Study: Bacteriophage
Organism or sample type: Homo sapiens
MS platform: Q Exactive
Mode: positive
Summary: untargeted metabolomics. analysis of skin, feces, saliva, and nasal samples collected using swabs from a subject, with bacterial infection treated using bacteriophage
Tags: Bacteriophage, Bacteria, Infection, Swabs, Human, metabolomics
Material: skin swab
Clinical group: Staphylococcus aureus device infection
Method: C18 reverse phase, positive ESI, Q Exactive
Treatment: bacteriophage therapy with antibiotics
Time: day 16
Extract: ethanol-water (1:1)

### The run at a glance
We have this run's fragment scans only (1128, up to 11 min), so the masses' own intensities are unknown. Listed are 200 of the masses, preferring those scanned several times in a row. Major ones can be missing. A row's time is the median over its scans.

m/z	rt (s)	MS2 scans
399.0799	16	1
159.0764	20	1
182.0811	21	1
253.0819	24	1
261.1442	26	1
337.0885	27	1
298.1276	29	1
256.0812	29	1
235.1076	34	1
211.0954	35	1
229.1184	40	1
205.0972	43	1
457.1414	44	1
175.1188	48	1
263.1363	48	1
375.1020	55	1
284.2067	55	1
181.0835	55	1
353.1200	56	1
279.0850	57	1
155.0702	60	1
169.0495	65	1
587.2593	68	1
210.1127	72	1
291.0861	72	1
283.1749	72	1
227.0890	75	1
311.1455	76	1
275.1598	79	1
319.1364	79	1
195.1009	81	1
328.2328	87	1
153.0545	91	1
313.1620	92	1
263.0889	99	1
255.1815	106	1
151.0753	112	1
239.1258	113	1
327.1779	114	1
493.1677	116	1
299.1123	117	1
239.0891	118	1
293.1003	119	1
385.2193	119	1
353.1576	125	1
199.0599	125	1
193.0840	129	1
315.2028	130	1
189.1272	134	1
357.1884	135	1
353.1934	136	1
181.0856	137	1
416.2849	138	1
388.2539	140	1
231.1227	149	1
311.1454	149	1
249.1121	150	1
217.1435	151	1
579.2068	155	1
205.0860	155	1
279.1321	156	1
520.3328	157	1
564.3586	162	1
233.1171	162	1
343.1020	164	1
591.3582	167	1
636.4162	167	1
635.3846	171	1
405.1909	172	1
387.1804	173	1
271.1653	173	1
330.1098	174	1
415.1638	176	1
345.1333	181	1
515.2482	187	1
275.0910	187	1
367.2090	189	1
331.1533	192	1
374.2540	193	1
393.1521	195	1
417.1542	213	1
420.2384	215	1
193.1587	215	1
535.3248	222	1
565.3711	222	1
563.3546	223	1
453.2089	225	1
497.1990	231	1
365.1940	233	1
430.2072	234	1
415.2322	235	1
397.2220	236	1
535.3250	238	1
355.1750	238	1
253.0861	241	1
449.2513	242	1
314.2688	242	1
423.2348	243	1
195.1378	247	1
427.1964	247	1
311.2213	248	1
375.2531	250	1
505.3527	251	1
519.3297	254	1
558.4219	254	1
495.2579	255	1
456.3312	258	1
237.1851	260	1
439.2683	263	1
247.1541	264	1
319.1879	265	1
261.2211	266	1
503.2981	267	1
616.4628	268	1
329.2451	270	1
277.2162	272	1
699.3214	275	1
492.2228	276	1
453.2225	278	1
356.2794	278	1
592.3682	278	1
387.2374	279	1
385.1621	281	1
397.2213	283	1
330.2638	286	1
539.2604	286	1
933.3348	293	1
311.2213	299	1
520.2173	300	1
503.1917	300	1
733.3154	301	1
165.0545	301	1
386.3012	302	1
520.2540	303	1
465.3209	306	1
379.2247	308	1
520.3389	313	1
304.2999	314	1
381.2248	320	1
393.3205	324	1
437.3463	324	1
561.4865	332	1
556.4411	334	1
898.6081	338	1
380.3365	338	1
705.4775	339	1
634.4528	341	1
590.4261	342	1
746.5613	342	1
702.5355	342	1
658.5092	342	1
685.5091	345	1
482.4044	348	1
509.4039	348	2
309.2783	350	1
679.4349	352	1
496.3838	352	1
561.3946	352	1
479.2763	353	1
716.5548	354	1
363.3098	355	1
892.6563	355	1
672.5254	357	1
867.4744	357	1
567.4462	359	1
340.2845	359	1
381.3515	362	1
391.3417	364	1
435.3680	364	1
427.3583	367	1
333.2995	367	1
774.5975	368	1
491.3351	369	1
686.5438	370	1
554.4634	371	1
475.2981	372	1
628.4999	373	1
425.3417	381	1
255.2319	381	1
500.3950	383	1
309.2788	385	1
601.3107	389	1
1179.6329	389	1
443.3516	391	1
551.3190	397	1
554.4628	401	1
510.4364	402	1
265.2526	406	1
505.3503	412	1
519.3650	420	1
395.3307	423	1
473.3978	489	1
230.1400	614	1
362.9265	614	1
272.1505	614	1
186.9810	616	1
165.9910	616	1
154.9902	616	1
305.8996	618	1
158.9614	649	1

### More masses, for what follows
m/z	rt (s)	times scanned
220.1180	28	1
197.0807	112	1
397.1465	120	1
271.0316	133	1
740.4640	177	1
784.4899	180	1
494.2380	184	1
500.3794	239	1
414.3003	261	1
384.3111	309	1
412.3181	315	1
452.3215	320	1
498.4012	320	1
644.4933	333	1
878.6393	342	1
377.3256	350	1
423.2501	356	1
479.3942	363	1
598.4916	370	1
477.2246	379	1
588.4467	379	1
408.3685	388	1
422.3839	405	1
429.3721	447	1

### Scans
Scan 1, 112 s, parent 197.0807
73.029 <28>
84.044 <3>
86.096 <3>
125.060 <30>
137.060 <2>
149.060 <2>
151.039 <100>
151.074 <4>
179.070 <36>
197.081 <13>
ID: Tentatively beta-Hydroxypropiovanillone, COc1cc(C(=O)CCO)ccc1O (C10H12O4, [M+H]+). (p = 0.57). Likely class: Organooxygen compounds.
Possible structures for C10H12O4 [M+H]+ (probability):
- beta-Hydroxypropiovanillone, COc1cc(C(=O)CCO)ccc1O (0.57)
- 3-hydroxy-1-(3-hydroxy-4-methoxyphenyl)propan-1-one, COc1ccc(C(=O)CCO)cc1O (0.03)
- other (0.40)
Annotated peaks:
- 73.029 C3H5O2+
- 125.060 C7H9O2+
- 151.039 C8H7O3+
- 151.074 C9H11O2+
- 179.070 C10H11O3+
- 197.081 precursor

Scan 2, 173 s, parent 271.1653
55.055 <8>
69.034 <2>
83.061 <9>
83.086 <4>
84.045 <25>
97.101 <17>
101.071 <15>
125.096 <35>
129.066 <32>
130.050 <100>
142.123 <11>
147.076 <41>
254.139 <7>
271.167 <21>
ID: [M+H]+ of FA 8:1 amide of glutamine, C13H22N2O4; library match, given at the level the spectrum supports. Double-bond position and branching are not determined. Belongs to N-acyl amide.
Annotated peaks:
- 55.055 C4H7+
- 69.034 C4H5O+
- 83.061 C4H7N2+
- 83.086 C6H11+
- 84.045 C4H6NO+
- 97.101 C7H13+
- 101.071 C4H9N2O+
- 125.096 C8H13O+
- 129.066 C5H9N2O2+
- 130.050 C5H8NO3+
- 142.123 C8H16NO+
- 147.076 C5H11N2O3+
- 254.139 C13H20NO4+
- 271.167 precursor

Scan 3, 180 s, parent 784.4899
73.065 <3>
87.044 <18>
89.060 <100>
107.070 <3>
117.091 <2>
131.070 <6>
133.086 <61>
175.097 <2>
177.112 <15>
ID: [M+NH4]+ of C34H70O18, probably HO-PEG17-OH, OCCOCCOCCOCCOCCOCCOCCOCCOCCOCCOCCOCCOCCOCCOCCOCCOCCO. (p = 0.87). Likely class: Organooxygen compounds.
Possible structures for C34H70O18 [M+NH4]+ (probability):
- HO-PEG17-OH, OCCOCCOCCOCCOCCOCCOCCOCCOCCOCCOCCOCCOCCOCCOCCOCCOCCO (0.87)
- other (0.13)
Annotated peaks:
- 87.044 C4H7O2+
- 89.060 C4H9O2+ from *CCOCCO
- 131.070 C6H11O3+
- 133.086 C6H13O3+ from *CCOCCOCCO
- 177.112 C8H17O4+ from *CCOCCOCCOCCO

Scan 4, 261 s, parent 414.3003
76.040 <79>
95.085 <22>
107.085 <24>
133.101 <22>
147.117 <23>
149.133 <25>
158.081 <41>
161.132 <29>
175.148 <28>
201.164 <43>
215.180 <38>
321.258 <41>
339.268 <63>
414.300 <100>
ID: C26H43NO5, seen as [M+H-2H2O]+. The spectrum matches Glycoursodeoxycholic acid, CC(CCC(=O)NCC(=O)O)C1CCC2C3C(O)CC4CC(O)CCC4(C)C3CCC12C (MSI level 2). (Lipids and lipid-like molecules > Steroids and steroid derivatives).
Annotated peaks:
- 76.040 C2H6NO2+
- 95.085 C7H11+
- 107.085 C8H11+
- 133.101 C10H13+
- 147.117 C11H15+
- 149.133 C11H17+
- 158.081 C7H12NO3+ from *C(C)CCC(=O)NCC(=O)O
- 161.132 C12H17+
- 175.148 C13H19+
- 201.164 C15H21+
- 215.180 C16H23+
- 321.258 C24H33+
- 339.268 C24H35O+
- 414.300 precursor

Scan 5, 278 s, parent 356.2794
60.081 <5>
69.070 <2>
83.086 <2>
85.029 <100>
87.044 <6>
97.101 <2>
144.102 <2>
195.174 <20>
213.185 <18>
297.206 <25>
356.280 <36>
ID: CAR 13:1, C20H37NO4, [M+H]+; acylcarnitine by its class-specific fragments. The chain is known only by its carbons and double bonds.
Annotated peaks:
- 60.081 C3H10N+
- 85.029 C4H5O2+
- 87.044 C4H7O2+
- 195.174 C13H23O+
- 213.185 C13H25O2+
- 297.206 C17H29O4+
- 356.280 precursor

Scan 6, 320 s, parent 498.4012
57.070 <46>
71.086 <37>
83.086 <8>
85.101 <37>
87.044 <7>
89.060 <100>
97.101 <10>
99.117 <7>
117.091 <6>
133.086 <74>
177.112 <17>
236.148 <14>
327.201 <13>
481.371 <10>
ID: [M+NH4]+ of C25H52O8; a weak lead is CCCCCCCCCCCOCCOCCOCCOCCOCCOCCOCCO or something close to it. (p = 0.68). Likely class: Organooxygen compounds.
Annotated peaks:
- 57.070 C4H9+
- 71.086 C5H11+
- 83.086 C6H11+
- 85.101 C6H13+
- 87.044 C4H7O2+
- 89.060 C4H9O2+
- 97.101 C7H13+
- 99.117 C7H15+
- 117.091 C6H13O2+
- 133.086 C6H13O3+
- 177.112 C8H17O4+
- 327.201 C14H31O8+

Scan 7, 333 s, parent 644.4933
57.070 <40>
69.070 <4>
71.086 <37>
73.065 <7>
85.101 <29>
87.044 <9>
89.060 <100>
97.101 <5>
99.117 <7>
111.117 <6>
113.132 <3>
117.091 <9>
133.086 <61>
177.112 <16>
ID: [M+NH4]+ of C32H66O11; a weak lead is CCCCCCCCCCCCOCCOCCOCCOCCOCCOCCOCCOCCOCCOCCO or something close to it. (p = 0.54). Likely class: Organooxygen compounds.
Annotated peaks:
- 57.070 C4H9+
- 69.070 C5H9+
- 71.086 C5H11+
- 73.065 C4H9O+
- 85.101 C6H13+
- 87.044 C4H7O2+
- 89.060 C4H9O2+
- 97.101 C7H13+
- 99.117 C7H15+
- 111.117 C8H15+
- 117.091 C6H13O2+
- 133.086 C6H13O3+
- 177.112 C8H17O4+

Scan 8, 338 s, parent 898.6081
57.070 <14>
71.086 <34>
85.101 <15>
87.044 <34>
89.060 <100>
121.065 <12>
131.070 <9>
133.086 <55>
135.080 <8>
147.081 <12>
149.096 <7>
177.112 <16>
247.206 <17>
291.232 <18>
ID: [M+NH4]+ of C45H84O16; a weak lead is CCCCCCCCCc1ccc(OCCOCCOCCOCCOCCOCCOCCOCCOCCOCCOCCOCCOCCOCCOCCO)cc1 or something close to it. (p = 0.52).
Possible structures for C45H84O16 [M+NH4]+ (probability):
- CCCCCCCCCc1ccc(OCCOCCOCCOCCOCCOCCOCCOCCOCCOCCOCCOCCOCCOCCOCCO)cc1 (0.39)
- CCC(C)CCC(CC)c1ccc(OCCOCCOCCOCCOCCOCCOCCOCCOCCOCCOCCOCCOCCOCCOCCO)cc1 (0.04)
- other (0.57)
Annotated peaks:
- 57.070 C4H9+
- 71.086 C5H11+
- 85.101 C6H13+
- 87.044 C4H7O2+
- 89.060 C4H9O2+
- 121.065 C8H9O+
- 131.070 C6H11O3+
- 133.086 C6H13O3+
- 135.080 C9H11O+
- 147.081 C10H11O+
- 149.096 C10H13O+
- 177.112 C8H17O4+
- 247.206 C17H27O+
- 291.232 C19H31O2+

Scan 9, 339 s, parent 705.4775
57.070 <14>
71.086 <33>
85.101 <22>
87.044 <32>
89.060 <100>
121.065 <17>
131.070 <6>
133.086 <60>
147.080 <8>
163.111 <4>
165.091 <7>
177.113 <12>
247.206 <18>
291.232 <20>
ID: [M+H]+ of C37H68O12; a weak lead is CCCCCCCCCc1ccc(OCCOCCOCCOCCOCCOCCOCCOCCOCCOCCOCCO)cc1 or something close to it. (p = 0.52). Likely class: Phenol ethers.
Possible structures for C37H68O12 [M+H]+ (probability):
- CCCCCCCCCc1ccc(OCCOCCOCCOCCOCCOCCOCCOCCOCCOCCOCCO)cc1 (0.30)
- other (0.70)
Annotated peaks:
- 57.070 C4H9+
- 71.086 C5H11+
- 85.101 C6H13+
- 87.044 C4H7O2+
- 89.060 C4H9O2+
- 121.065 C8H9O+
- 131.070 C6H11O3+
- 133.086 C6H13O3+
- 147.080 C10H11O+
- 163.111 C11H15O+
- 165.091 C10H13O2+
- 177.113 C8H17O4+
- 247.206 C17H27O+
- 291.232 C19H31O2+

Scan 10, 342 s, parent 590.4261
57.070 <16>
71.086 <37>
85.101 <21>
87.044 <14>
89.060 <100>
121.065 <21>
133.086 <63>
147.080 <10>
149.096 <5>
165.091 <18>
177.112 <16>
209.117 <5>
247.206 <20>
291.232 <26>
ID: [M+NH4]+ of C31H56O9; a weak lead is CCCCCCCCCc1ccc(OCCOCCOCCOCCOCCOCCOCCOCCO)cc1 or something close to it. (p = 0.52). Likely class: Phenol ethers.
Possible structures for C31H56O9 [M+NH4]+ (probability):
- CCCCCCCCCc1ccc(OCCOCCOCCOCCOCCOCCOCCOCCO)cc1 (0.30)
- CCCCCCC(C)(C)c1ccc(OCCOCCOCCOCCOCCOCCOCCOCCO)cc1 (0.20)
- other (0.50)
Annotated peaks:
- 57.070 C4H9+
- 71.086 C5H11+
- 85.101 C6H13+
- 87.044 C4H7O2+
- 121.065 C8H9O+
- 147.080 C10H11O+
- 149.096 C10H13O+
- 165.091 C10H13O2+
- 209.117 C12H17O3+
- 247.206 C17H27O+
- 291.232 C19H31O2+

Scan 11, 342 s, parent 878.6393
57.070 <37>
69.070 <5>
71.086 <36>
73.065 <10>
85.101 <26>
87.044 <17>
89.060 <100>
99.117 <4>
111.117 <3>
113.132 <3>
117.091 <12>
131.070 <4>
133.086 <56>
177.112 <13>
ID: [M+NH4]+ of C43H88O16; a weak lead is CCCCCCCCCCCCCOCCOCCOCCOCCOCCOCCOCCOCCOCCOCCOCCOCCOCCOCCOCCO or something close to it. (p = 0.51). Likely class: Organooxygen compounds.
Possible structures for C43H88O16 [M+NH4]+ (probability):
- CCCCCCCCCCCCCOCCOCCOCCOCCOCCOCCOCCOCCOCCOCCOCCOCCOCCOCCOCCO (0.28)
- CC(C)CCCCCCCCCCOCCOCCOCCOCCOCCOCCOCCOCCOCCOCCOCCOCCOCCOCCOCCO (0.07)
- other (0.65)
Annotated peaks:
- 57.070 C4H9+
- 69.070 C5H9+
- 71.086 C5H11+
- 73.065 C4H9O+
- 85.101 C6H13+
- 87.044 C4H7O2+
- 89.060 C4H9O2+
- 117.091 C6H13O2+
- 131.070 C6H11O3+
- 133.086 C6H13O3+
- 177.112 C8H17O4+

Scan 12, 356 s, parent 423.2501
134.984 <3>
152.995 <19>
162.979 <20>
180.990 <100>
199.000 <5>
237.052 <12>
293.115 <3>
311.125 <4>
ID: Tentatively dibutyl 2-dibutoxyphosphorylbutanedioate, CCCCOC(=O)CC(C(=O)OCCCC)P(=O)(OCCCC)OCCCC (C20H39O7P, [M+H]+). (p = 0.63). Likely class: Organic phosphonic acids and derivatives.
Possible structures for C20H39O7P [M+H]+ (probability):
- dibutyl 2-dibutoxyphosphorylbutanedioate, CCCCOC(=O)CC(C(=O)OCCCC)P(=O)(OCCCC)OCCCC (0.63)
- other (0.37)
Annotated peaks:
- 152.995 C3H6O5P+
- 162.979 C4H4O5P+
- 180.990 C4H6O6P+
- 199.000 C4H8O7P+
- 237.052 C8H14O6P+

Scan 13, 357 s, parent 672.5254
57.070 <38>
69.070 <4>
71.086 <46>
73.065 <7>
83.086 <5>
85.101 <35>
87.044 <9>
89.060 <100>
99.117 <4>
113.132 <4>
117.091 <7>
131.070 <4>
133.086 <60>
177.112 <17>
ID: [M+NH4]+ of C34H70O11; a weak lead is CCCCCCCCCCCCCCOCCOCCOCCOCCOCCOCCOCCOCCOCCOCCO or something close to it. (p = 0.60). Likely class: Organooxygen compounds.
Annotated peaks:
- 57.070 C4H9+
- 71.086 C5H11+
- 73.065 C4H9O+
- 83.086 C6H11+
- 85.101 C6H13+
- 87.044 C4H7O2+
- 89.060 C4H9O2+
- 99.117 C7H15+
- 117.091 C6H13O2+
- 133.086 C6H13O3+
- 177.112 C8H17O4+

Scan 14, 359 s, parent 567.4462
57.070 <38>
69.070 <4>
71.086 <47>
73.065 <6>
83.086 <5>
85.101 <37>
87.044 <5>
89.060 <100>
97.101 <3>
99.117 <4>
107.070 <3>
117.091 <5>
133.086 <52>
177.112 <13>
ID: [M+H]+ of C30H62O9; a weak lead is CCCCCCCCCCCCCCOCCOCCOCCOCCOCCOCCOCCOCCO or something close to it. (p = 0.52). Likely class: Organooxygen compounds.
Annotated peaks:
- 57.070 C4H9+
- 71.086 C5H11+
- 73.065 C4H9O+
- 83.086 C6H11+
- 85.101 C6H13+
- 87.044 C4H7O2+
- 89.060 C4H9O2+
- 117.091 C6H13O2+
- 133.086 C6H13O3+
- 177.112 C8H17O4+

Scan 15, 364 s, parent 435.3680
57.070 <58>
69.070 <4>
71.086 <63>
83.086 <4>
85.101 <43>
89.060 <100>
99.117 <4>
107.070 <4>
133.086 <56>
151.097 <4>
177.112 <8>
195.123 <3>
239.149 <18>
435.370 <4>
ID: [M+H]+ of C24H50O6; a weak lead is CCCCCCCCCCCCCCOCCOCCOCCOCCOCCO or something close to it. (p = 0.54). Likely class: Organooxygen compounds.
Annotated peaks:
- 57.070 C4H9+
- 69.070 C5H9+
- 71.086 C5H11+
- 83.086 C6H11+
- 85.101 C6H13+
- 99.117 C7H15+
- 151.097 C6H15O4+
- 239.149 C10H23O6+
- 435.370 precursor

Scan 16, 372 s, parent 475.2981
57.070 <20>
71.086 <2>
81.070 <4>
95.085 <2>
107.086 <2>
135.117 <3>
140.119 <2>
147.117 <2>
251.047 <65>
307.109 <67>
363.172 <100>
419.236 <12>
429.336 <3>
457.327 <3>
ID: Tentatively bis(2,4-ditert-butylphenyl) hydrogen phosphate, CC(C)(C)c1ccc(OP(=O)(O)Oc2ccc(C(C)(C)C)cc2C(C)(C)C)c(C(C)(C)C)c1 (C28H43O4P, [M+H]+). (p = 0.58). Likely class: Organic phosphoric acids and derivatives.
Possible structures for C28H43O4P [M+H]+ (probability):
- bis(2,4-ditert-butylphenyl) hydrogen phosphate, CC(C)(C)c1ccc(OP(=O)(O)Oc2ccc(C(C)(C)C)cc2C(C)(C)C)c(C(C)(C)C)c1 (0.58)
- other (0.42)
Annotated peaks:
- 57.070 C4H9+
- 251.047 C12H12O4P+
- 307.109 C16H20O4P+
- 363.172 C20H28O4P+

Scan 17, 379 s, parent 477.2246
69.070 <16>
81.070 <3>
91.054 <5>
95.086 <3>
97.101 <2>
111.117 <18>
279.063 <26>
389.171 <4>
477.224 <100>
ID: [M+Na]+ of C27H34O6; a weak lead is CC(C)C(=O)OCC(C)(C)C(OC(=O)c1ccccc1C(=O)OCc1ccccc1)C(C)C or something close to it. (p = 0.51). Likely class: Benzene and substituted derivatives.
Annotated peaks:
- 69.070 C5H9+
- 81.070 C6H9+
- 91.054 C7H7+
- 95.086 C7H11+
- 97.101 C7H13+
- 111.117 C8H15+
- 279.063 C15H12NaO4+
- 389.171 C23H26NaO4+
- 477.224 precursor

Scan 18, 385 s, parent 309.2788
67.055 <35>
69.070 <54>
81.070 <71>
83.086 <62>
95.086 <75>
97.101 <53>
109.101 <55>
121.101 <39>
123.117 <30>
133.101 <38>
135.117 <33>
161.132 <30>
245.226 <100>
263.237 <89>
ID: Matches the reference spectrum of FA 18:2 ethyl ester: C20H36O2, ion [M+H]+. Double-bond position and branching are not determined. (fatty acid ester).
Annotated peaks:
- 81.070 C6H9+
- 83.086 C6H11+
- 95.086 C7H11+
- 97.101 C7H13+
- 109.101 C8H13+
- 121.101 C9H13+
- 123.117 C9H15+
- 133.101 C10H13+
- 135.117 C10H15+
- 161.132 C12H17+
- 245.226 C18H29+
- 263.237 C18H31O+

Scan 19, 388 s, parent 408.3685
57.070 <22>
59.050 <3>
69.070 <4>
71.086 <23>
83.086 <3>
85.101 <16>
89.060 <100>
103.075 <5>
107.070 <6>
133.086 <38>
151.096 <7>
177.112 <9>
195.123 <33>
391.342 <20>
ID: [M+NH4]+ of C22H46O5; a weak lead is 2-[2-[2-(2-tetradecoxyethoxy)ethoxy]ethoxy]ethanol, CCCCCCCCCCCCCCOCCOCCOCCOCCO or something close to it. (p = 0.69). Likely class: Organooxygen compounds.
Annotated peaks:
- 57.070 C4H9+
- 71.086 C5H11+
- 85.101 C6H13+
- 103.075 C5H11O2+
- 107.070 C4H11O3+
- 151.096 C6H15O4+
- 195.123 C8H19O5+
- 391.342 C22H47O5+

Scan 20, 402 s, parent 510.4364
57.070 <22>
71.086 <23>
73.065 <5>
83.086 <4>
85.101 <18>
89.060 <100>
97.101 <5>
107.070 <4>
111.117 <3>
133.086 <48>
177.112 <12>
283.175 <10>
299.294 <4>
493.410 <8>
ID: [M+NH4]+ of C27H56O7; a weak lead is CCCCCCCCCCCCCCCOCCOCCOCCOCCOCCOCCO or something close to it. (p = 0.64). Likely class: Organooxygen compounds.
Annotated peaks:
- 57.070 C4H9+
- 71.086 C5H11+
- 73.065 C4H9O+
- 83.086 C6H11+
- 85.101 C6H13+
- 97.101 C7H13+
- 283.175 C12H27O7+
- 493.410 C27H57O7+

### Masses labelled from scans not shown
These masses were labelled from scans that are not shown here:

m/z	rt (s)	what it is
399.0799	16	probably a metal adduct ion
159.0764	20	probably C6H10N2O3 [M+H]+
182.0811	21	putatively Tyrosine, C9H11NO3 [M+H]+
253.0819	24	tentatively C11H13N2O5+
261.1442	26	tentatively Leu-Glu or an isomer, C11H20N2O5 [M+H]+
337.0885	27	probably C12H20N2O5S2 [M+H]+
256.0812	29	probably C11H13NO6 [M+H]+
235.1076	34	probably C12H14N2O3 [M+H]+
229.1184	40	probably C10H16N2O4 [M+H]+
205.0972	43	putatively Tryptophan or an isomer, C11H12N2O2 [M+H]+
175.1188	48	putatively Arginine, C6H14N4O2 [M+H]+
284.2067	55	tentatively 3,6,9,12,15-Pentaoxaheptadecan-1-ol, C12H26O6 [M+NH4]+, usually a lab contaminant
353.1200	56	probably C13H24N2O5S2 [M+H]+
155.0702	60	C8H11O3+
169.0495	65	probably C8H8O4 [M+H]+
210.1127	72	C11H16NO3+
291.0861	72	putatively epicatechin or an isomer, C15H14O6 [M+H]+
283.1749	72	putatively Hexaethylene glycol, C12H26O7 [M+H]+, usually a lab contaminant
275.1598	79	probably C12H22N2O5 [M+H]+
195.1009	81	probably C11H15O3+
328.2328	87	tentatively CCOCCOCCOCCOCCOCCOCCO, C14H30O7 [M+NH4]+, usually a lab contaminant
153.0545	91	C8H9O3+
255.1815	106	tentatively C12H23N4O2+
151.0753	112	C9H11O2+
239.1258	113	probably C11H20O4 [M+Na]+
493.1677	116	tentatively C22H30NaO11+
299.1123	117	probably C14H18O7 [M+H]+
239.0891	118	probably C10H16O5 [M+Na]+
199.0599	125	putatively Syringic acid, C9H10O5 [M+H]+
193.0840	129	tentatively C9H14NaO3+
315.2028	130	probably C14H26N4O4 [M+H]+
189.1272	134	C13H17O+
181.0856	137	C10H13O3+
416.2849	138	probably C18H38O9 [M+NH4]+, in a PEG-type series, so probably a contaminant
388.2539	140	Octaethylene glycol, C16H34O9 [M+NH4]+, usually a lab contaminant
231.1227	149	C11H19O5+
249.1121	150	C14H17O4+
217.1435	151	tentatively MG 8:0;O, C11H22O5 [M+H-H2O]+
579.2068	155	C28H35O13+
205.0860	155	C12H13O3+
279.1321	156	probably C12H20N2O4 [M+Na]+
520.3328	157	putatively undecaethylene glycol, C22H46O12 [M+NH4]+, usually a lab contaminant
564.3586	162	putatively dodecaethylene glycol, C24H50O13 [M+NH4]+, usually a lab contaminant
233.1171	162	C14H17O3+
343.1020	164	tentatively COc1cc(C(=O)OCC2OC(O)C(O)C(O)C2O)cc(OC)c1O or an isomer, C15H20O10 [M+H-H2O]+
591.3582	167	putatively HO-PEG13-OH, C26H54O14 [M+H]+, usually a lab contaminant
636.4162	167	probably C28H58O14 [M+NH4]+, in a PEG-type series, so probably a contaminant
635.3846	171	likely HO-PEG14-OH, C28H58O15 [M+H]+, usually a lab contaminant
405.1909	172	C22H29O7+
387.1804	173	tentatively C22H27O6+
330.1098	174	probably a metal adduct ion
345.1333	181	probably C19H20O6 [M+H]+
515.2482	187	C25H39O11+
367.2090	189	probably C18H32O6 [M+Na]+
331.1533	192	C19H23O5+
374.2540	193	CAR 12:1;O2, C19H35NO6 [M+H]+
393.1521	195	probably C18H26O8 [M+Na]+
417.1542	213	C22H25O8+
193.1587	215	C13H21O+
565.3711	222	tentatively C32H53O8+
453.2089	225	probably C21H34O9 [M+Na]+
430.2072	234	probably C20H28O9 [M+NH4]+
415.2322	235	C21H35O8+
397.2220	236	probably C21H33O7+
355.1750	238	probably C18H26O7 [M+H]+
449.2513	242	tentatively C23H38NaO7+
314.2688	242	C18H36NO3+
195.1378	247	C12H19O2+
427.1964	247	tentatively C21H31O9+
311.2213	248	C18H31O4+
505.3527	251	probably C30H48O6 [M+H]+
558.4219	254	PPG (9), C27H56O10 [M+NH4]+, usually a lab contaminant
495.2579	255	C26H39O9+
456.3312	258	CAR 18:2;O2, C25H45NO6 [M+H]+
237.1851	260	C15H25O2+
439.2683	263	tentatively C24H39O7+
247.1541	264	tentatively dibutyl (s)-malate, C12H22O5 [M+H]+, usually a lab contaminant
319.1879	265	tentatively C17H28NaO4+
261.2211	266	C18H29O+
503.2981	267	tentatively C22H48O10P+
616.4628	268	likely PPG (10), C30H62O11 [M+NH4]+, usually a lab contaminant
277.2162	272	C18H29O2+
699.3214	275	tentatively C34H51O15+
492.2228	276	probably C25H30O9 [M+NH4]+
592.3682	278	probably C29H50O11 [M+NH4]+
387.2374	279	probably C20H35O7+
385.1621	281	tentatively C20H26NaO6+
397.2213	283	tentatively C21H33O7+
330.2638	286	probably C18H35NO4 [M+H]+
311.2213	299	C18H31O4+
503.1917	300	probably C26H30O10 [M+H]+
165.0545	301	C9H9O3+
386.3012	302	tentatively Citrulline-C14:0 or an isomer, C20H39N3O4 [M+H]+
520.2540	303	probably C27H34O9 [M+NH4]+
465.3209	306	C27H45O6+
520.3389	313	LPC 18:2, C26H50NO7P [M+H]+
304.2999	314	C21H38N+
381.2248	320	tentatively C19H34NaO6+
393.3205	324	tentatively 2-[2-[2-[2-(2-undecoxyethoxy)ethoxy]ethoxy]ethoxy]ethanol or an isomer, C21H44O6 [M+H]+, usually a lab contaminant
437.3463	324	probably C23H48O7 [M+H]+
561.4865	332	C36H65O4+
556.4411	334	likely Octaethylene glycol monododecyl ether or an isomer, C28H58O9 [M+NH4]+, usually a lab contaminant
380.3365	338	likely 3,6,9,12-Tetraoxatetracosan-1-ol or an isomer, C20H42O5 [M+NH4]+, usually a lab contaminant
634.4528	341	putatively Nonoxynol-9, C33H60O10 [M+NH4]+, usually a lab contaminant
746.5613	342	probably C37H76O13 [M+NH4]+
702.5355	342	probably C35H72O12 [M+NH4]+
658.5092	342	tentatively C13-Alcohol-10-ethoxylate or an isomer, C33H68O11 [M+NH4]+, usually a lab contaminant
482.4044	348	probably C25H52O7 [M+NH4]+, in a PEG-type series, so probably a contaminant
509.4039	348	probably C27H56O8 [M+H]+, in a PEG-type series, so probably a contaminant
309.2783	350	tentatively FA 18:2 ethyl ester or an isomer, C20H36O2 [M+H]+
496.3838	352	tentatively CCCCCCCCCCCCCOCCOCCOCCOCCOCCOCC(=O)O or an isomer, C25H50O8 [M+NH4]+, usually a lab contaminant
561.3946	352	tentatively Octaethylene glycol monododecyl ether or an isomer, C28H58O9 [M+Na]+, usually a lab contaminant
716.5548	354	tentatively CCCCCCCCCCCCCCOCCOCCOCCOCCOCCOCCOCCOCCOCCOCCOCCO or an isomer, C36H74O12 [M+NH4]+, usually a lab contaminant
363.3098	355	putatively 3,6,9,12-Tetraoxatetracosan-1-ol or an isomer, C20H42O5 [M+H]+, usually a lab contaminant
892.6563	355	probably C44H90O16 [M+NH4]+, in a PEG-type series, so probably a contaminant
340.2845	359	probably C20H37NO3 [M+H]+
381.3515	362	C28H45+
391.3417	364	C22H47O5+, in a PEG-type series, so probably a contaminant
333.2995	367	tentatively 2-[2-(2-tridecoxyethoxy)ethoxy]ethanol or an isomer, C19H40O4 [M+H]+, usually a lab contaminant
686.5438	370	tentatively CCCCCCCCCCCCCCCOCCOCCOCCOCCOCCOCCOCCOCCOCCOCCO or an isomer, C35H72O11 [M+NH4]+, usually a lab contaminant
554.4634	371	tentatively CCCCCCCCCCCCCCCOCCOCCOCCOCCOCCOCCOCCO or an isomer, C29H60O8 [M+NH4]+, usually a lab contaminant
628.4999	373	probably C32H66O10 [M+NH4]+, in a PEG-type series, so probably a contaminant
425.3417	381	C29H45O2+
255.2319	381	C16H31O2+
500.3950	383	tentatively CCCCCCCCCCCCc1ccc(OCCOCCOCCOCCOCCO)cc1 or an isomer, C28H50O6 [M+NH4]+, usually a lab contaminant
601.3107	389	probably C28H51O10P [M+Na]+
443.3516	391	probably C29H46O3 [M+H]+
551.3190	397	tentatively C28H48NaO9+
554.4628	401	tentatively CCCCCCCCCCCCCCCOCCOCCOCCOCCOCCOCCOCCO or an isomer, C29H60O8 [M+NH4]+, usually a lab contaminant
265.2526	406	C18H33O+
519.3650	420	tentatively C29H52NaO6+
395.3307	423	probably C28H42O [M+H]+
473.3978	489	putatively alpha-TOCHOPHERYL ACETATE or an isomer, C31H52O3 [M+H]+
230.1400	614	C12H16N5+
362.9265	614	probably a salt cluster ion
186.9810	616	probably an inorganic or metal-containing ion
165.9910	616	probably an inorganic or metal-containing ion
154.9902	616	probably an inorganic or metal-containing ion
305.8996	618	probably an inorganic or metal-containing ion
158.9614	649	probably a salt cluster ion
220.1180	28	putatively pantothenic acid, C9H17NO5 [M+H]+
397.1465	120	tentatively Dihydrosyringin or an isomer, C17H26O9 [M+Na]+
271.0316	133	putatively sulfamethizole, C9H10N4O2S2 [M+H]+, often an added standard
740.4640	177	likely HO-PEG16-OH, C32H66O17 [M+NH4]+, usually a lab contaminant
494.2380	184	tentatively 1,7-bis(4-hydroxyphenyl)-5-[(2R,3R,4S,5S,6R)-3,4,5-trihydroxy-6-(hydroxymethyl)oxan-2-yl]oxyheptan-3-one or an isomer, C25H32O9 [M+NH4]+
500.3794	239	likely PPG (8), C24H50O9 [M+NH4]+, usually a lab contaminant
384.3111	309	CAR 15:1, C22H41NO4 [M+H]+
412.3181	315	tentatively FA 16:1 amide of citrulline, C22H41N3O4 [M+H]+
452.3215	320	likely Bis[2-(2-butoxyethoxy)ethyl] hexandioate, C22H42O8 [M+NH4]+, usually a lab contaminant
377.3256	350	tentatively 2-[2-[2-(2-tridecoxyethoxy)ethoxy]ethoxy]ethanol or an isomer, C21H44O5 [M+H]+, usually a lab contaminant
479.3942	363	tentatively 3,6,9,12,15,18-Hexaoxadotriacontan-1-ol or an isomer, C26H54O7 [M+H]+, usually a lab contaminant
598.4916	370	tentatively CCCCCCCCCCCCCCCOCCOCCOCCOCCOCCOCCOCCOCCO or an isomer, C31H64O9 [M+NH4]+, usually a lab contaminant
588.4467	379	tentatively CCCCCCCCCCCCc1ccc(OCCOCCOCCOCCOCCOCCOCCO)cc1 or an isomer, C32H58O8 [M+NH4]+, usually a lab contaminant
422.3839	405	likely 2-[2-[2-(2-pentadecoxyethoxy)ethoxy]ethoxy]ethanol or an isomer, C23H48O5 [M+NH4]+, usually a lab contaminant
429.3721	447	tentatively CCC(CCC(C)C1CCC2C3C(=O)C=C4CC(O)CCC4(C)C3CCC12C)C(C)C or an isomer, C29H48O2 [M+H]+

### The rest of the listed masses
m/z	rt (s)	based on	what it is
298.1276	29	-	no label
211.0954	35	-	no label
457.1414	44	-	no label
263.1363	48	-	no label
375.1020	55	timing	probably [M+Na]+ of the molecule that gives 353.1200 (C13H24N2O5S2)
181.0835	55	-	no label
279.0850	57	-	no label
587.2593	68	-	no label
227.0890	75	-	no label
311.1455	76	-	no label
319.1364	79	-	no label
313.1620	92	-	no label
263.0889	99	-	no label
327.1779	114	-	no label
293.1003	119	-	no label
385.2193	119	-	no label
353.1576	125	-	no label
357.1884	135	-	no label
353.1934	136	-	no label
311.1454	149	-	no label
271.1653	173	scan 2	putatively FA 8:1 amide of glutamine, C13H22N2O4 [M+H]+
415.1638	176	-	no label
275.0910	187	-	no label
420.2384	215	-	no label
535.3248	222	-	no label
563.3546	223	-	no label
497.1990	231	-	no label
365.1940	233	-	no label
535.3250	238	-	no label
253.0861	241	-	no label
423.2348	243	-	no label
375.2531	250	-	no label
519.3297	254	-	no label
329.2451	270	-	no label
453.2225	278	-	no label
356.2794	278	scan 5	CAR 13:1, C20H37NO4 [M+H]+
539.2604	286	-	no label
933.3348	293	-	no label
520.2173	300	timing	probably [M+NH4]+ of the molecule that gives 503.1917 (C26H30O10)
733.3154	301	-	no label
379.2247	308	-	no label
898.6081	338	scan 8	tentatively CCCCCCCCCc1ccc(OCCOCCOCCOCCOCCOCCOCCOCCOCCOCCOCCOCCOCCOCCOCCO)cc1 or an isomer, C45H84O16 [M+NH4]+, usually a lab contaminant
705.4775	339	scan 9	tentatively CCCCCCCCCc1ccc(OCCOCCOCCOCCOCCOCCOCCOCCOCCOCCOCCO)cc1 or an isomer, C37H68O12 [M+H]+, usually a lab contaminant
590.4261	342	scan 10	tentatively CCCCCCCCCc1ccc(OCCOCCOCCOCCOCCOCCOCCOCCO)cc1 or an isomer, C31H56O9 [M+NH4]+, usually a lab contaminant
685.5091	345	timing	probably [M+H]+ of the molecule that gives 702.5355 (C35H72O12)
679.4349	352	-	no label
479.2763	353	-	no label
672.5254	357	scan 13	tentatively CCCCCCCCCCCCCCOCCOCCOCCOCCOCCOCCOCCOCCOCCOCCO or an isomer, C34H70O11 [M+NH4]+, usually a lab contaminant
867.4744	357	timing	probably [2M+Na]+ of the molecule that gives 423.2501 (tentatively dibutyl 2-dibutoxyphosphorylbutanedioate), usually a lab contaminant
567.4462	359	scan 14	tentatively CCCCCCCCCCCCCCOCCOCCOCCOCCOCCOCCOCCOCCO or an isomer, C30H62O9 [M+H]+, usually a lab contaminant
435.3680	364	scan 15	tentatively CCCCCCCCCCCCCCOCCOCCOCCOCCOCCO or an isomer, C24H50O6 [M+H]+, usually a lab contaminant
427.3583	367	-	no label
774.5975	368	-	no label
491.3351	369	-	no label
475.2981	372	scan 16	tentatively bis(2,4-ditert-butylphenyl) hydrogen phosphate, C28H43O4P [M+H]+, usually a lab contaminant
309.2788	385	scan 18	putatively FA 18:2 ethyl ester, C20H36O2 [M+H]+
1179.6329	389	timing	probably [2M+Na]+ of the molecule that gives 601.3107 (C28H51O10P)
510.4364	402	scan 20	tentatively CCCCCCCCCCCCCCCOCCOCCOCCOCCOCCOCCO or an isomer, C27H56O7 [M+NH4]+, usually a lab contaminant
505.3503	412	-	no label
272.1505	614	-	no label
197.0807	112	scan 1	tentatively beta-Hydroxypropiovanillone, C10H12O4 [M+H]+
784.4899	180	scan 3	likely HO-PEG17-OH, C34H70O18 [M+NH4]+, usually a lab contaminant
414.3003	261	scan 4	putatively Glycoursodeoxycholic acid, C26H43NO5 [M+H-2H2O]+
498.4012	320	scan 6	tentatively CCCCCCCCCCCOCCOCCOCCOCCOCCOCCOCCO or an isomer, C25H52O8 [M+NH4]+, usually a lab contaminant
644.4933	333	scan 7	tentatively CCCCCCCCCCCCOCCOCCOCCOCCOCCOCCOCCOCCOCCOCCO or an isomer, C32H66O11 [M+NH4]+, usually a lab contaminant
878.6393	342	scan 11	tentatively CCCCCCCCCCCCCOCCOCCOCCOCCOCCOCCOCCOCCOCCOCCOCCOCCOCCOCCOCCO or an isomer, C43H88O16 [M+NH4]+, usually a lab contaminant
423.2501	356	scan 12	tentatively dibutyl 2-dibutoxyphosphorylbutanedioate, C20H39O7P [M+H]+, usually a lab contaminant
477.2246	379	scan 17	tentatively CC(C)C(=O)OCC(C)(C)C(OC(=O)c1ccccc1C(=O)OCc1ccccc1)C(C)C or an isomer, C27H34O6 [M+Na]+, usually a lab contaminant
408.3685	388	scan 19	tentatively 2-[2-[2-(2-tetradecoxyethoxy)ethoxy]ethoxy]ethanol or an isomer, C22H46O5 [M+NH4]+, usually a lab contaminant

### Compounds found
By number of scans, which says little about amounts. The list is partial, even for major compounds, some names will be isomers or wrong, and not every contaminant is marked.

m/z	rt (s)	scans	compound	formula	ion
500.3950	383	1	tentatively CCCCCCCCCCCCc1ccc(OCCOCCOCCOCCOCCO)cc1 or an isomer, usually a lab contaminant	C28H50O6	[M+NH4]+
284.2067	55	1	tentatively 3,6,9,12,15-Pentaoxaheptadecan-1-ol, usually a lab contaminant	C12H26O6	[M+NH4]+
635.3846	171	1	likely HO-PEG14-OH, usually a lab contaminant	C28H58O15	[M+H]+
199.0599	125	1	putatively Syringic acid	C9H10O5	[M+H]+
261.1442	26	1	tentatively Leu-Glu or an isomer	C11H20N2O5	[M+H]+
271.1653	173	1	putatively FA 8:1 amide of glutamine	C13H22N2O4	[M+H]+
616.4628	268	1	likely PPG (10), usually a lab contaminant	C30H62O11	[M+NH4]+
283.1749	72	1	putatively Hexaethylene glycol, usually a lab contaminant	C12H26O7	[M+H]+
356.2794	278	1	CAR 13:1	C20H37NO4	[M+H]+
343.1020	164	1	tentatively COc1cc(C(=O)OCC2OC(O)C(O)C(O)C2O)cc(OC)c1O or an isomer	C15H20O10	[M+H-H2O]+
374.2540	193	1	CAR 12:1;O2	C19H35NO6	[M+H]+
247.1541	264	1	tentatively dibutyl (s)-malate, usually a lab contaminant	C12H22O5	[M+H]+
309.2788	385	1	putatively FA 18:2 ethyl ester	C20H36O2	[M+H]+
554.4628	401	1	tentatively CCCCCCCCCCCCCCCOCCOCCOCCOCCOCCOCCOCCO or an isomer, usually a lab contaminant	C29H60O8	[M+NH4]+
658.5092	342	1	tentatively C13-Alcohol-10-ethoxylate or an isomer, usually a lab contaminant	C33H68O11	[M+NH4]+
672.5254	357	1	tentatively CCCCCCCCCCCCCCOCCOCCOCCOCCOCCOCCOCCOCCOCCOCCO or an isomer, usually a lab contaminant	C34H70O11	[M+NH4]+
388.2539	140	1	Octaethylene glycol, usually a lab contaminant	C16H34O9	[M+NH4]+
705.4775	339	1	tentatively CCCCCCCCCc1ccc(OCCOCCOCCOCCOCCOCCOCCOCCOCCOCCOCCO)cc1 or an isomer, usually a lab contaminant	C37H68O12	[M+H]+
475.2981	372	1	tentatively bis(2,4-ditert-butylphenyl) hydrogen phosphate, usually a lab contaminant	C28H43O4P	[M+H]+
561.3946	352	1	tentatively Octaethylene glycol monododecyl ether or an isomer, usually a lab contaminant	C28H58O9	[M+Na]+
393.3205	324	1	tentatively 2-[2-[2-[2-(2-undecoxyethoxy)ethoxy]ethoxy]ethoxy]ethanol or an isomer, usually a lab contaminant	C21H44O6	[M+H]+
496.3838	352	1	tentatively CCCCCCCCCCCCCOCCOCCOCCOCCOCCOCC(=O)O or an isomer, usually a lab contaminant	C25H50O8	[M+NH4]+
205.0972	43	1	putatively Tryptophan or an isomer	C11H12N2O2	[M+H]+
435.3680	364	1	tentatively CCCCCCCCCCCCCCOCCOCCOCCOCCOCCO or an isomer, usually a lab contaminant	C24H50O6	[M+H]+
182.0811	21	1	putatively Tyrosine	C9H11NO3	[M+H]+
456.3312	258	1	CAR 18:2;O2	C25H45NO6	[M+H]+
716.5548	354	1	tentatively CCCCCCCCCCCCCCOCCOCCOCCOCCOCCOCCOCCOCCOCCOCCOCCO or an isomer, usually a lab contaminant	C36H74O12	[M+NH4]+
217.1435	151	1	tentatively MG 8:0;O	C11H22O5	[M+H-H2O]+
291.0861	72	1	putatively epicatechin or an isomer	C15H14O6	[M+H]+
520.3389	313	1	LPC 18:2	C26H50NO7P	[M+H]+
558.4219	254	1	PPG (9), usually a lab contaminant	C27H56O10	[M+NH4]+
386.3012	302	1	tentatively Citrulline-C14:0 or an isomer	C20H39N3O4	[M+H]+
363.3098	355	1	putatively 3,6,9,12-Tetraoxatetracosan-1-ol or an isomer, usually a lab contaminant	C20H42O5	[M+H]+
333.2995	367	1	tentatively 2-[2-(2-tridecoxyethoxy)ethoxy]ethanol or an isomer, usually a lab contaminant	C19H40O4	[M+H]+
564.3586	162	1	putatively dodecaethylene glycol, usually a lab contaminant	C24H50O13	[M+NH4]+
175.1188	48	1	putatively Arginine	C6H14N4O2	[M+H]+
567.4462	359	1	tentatively CCCCCCCCCCCCCCOCCOCCOCCOCCOCCOCCOCCOCCO or an isomer, usually a lab contaminant	C30H62O9	[M+H]+
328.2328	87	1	tentatively CCOCCOCCOCCOCCOCCOCCO, usually a lab contaminant	C14H30O7	[M+NH4]+
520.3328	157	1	putatively undecaethylene glycol, usually a lab contaminant	C22H46O12	[M+NH4]+
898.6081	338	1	tentatively CCCCCCCCCc1ccc(OCCOCCOCCOCCOCCOCCOCCOCCOCCOCCOCCOCCOCCOCCOCCO)cc1 or an isomer, usually a lab contaminant	C45H84O16	[M+NH4]+
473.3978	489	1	putatively alpha-TOCHOPHERYL ACETATE or an isomer	C31H52O3	[M+H]+
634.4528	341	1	putatively Nonoxynol-9, usually a lab contaminant	C33H60O10	[M+NH4]+
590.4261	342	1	tentatively CCCCCCCCCc1ccc(OCCOCCOCCOCCOCCOCCOCCOCCO)cc1 or an isomer, usually a lab contaminant	C31H56O9	[M+NH4]+
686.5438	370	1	tentatively CCCCCCCCCCCCCCCOCCOCCOCCOCCOCCOCCOCCOCCOCCOCCO or an isomer, usually a lab contaminant	C35H72O11	[M+NH4]+
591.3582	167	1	putatively HO-PEG13-OH, usually a lab contaminant	C26H54O14	[M+H]+
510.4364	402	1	tentatively CCCCCCCCCCCCCCCOCCOCCOCCOCCOCCOCCO or an isomer, usually a lab contaminant	C27H56O7	[M+NH4]+
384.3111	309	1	CAR 15:1	C22H41NO4	[M+H]+
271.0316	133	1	putatively sulfamethizole, often an added standard	C9H10N4O2S2	[M+H]+
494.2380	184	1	tentatively 1,7-bis(4-hydroxyphenyl)-5-[(2R,3R,4S,5S,6R)-3,4,5-trihydroxy-6-(hydroxymethyl)oxan-2-yl]oxyheptan-3-one or an isomer	C25H32O9	[M+NH4]+
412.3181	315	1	tentatively FA 16:1 amide of citrulline	C22H41N3O4	[M+H]+
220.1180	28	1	putatively pantothenic acid	C9H17NO5	[M+H]+
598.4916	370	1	tentatively CCCCCCCCCCCCCCCOCCOCCOCCOCCOCCOCCOCCOCCO or an isomer, usually a lab contaminant	C31H64O9	[M+NH4]+
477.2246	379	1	tentatively CC(C)C(=O)OCC(C)(C)C(OC(=O)c1ccccc1C(=O)OCc1ccccc1)C(C)C or an isomer, usually a lab contaminant	C27H34O6	[M+Na]+
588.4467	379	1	tentatively CCCCCCCCCCCCc1ccc(OCCOCCOCCOCCOCCOCCOCCO)cc1 or an isomer, usually a lab contaminant	C32H58O8	[M+NH4]+
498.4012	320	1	tentatively CCCCCCCCCCCOCCOCCOCCOCCOCCOCCOCCO or an isomer, usually a lab contaminant	C25H52O8	[M+NH4]+
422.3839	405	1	likely 2-[2-[2-(2-pentadecoxyethoxy)ethoxy]ethoxy]ethanol or an isomer, usually a lab contaminant	C23H48O5	[M+NH4]+
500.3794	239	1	likely PPG (8), usually a lab contaminant	C24H50O9	[M+NH4]+
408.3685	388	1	tentatively 2-[2-[2-(2-tetradecoxyethoxy)ethoxy]ethoxy]ethanol or an isomer, usually a lab contaminant	C22H46O5	[M+NH4]+
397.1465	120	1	tentatively Dihydrosyringin or an isomer	C17H26O9	[M+Na]+
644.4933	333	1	tentatively CCCCCCCCCCCCOCCOCCOCCOCCOCCOCCOCCOCCOCCOCCO or an isomer, usually a lab contaminant	C32H66O11	[M+NH4]+
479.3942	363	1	tentatively 3,6,9,12,15,18-Hexaoxadotriacontan-1-ol or an isomer, usually a lab contaminant	C26H54O7	[M+H]+
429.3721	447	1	tentatively CCC(CCC(C)C1CCC2C3C(=O)C=C4CC(O)CCC4(C)C3CCC12C)C(C)C or an isomer	C29H48O2	[M+H]+
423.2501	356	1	tentatively dibutyl 2-dibutoxyphosphorylbutanedioate, usually a lab contaminant	C20H39O7P	[M+H]+
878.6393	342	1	tentatively CCCCCCCCCCCCCOCCOCCOCCOCCOCCOCCOCCOCCOCCOCCOCCOCCOCCOCCOCCO or an isomer, usually a lab contaminant	C43H88O16	[M+NH4]+
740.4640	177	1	likely HO-PEG16-OH, usually a lab contaminant	C32H66O17	[M+NH4]+
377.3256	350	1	tentatively 2-[2-[2-(2-tridecoxyethoxy)ethoxy]ethoxy]ethanol or an isomer, usually a lab contaminant	C21H44O5	[M+H]+
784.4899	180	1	likely HO-PEG17-OH, usually a lab contaminant	C34H70O18	[M+NH4]+
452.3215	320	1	likely Bis[2-(2-butoxyethoxy)ethyl] hexandioate, usually a lab contaminant	C22H42O8	[M+NH4]+
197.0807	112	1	tentatively beta-Hydroxypropiovanillone	C10H12O4	[M+H]+
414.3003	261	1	putatively Glycoursodeoxycholic acid	C26H43NO5	[M+H-2H2O]+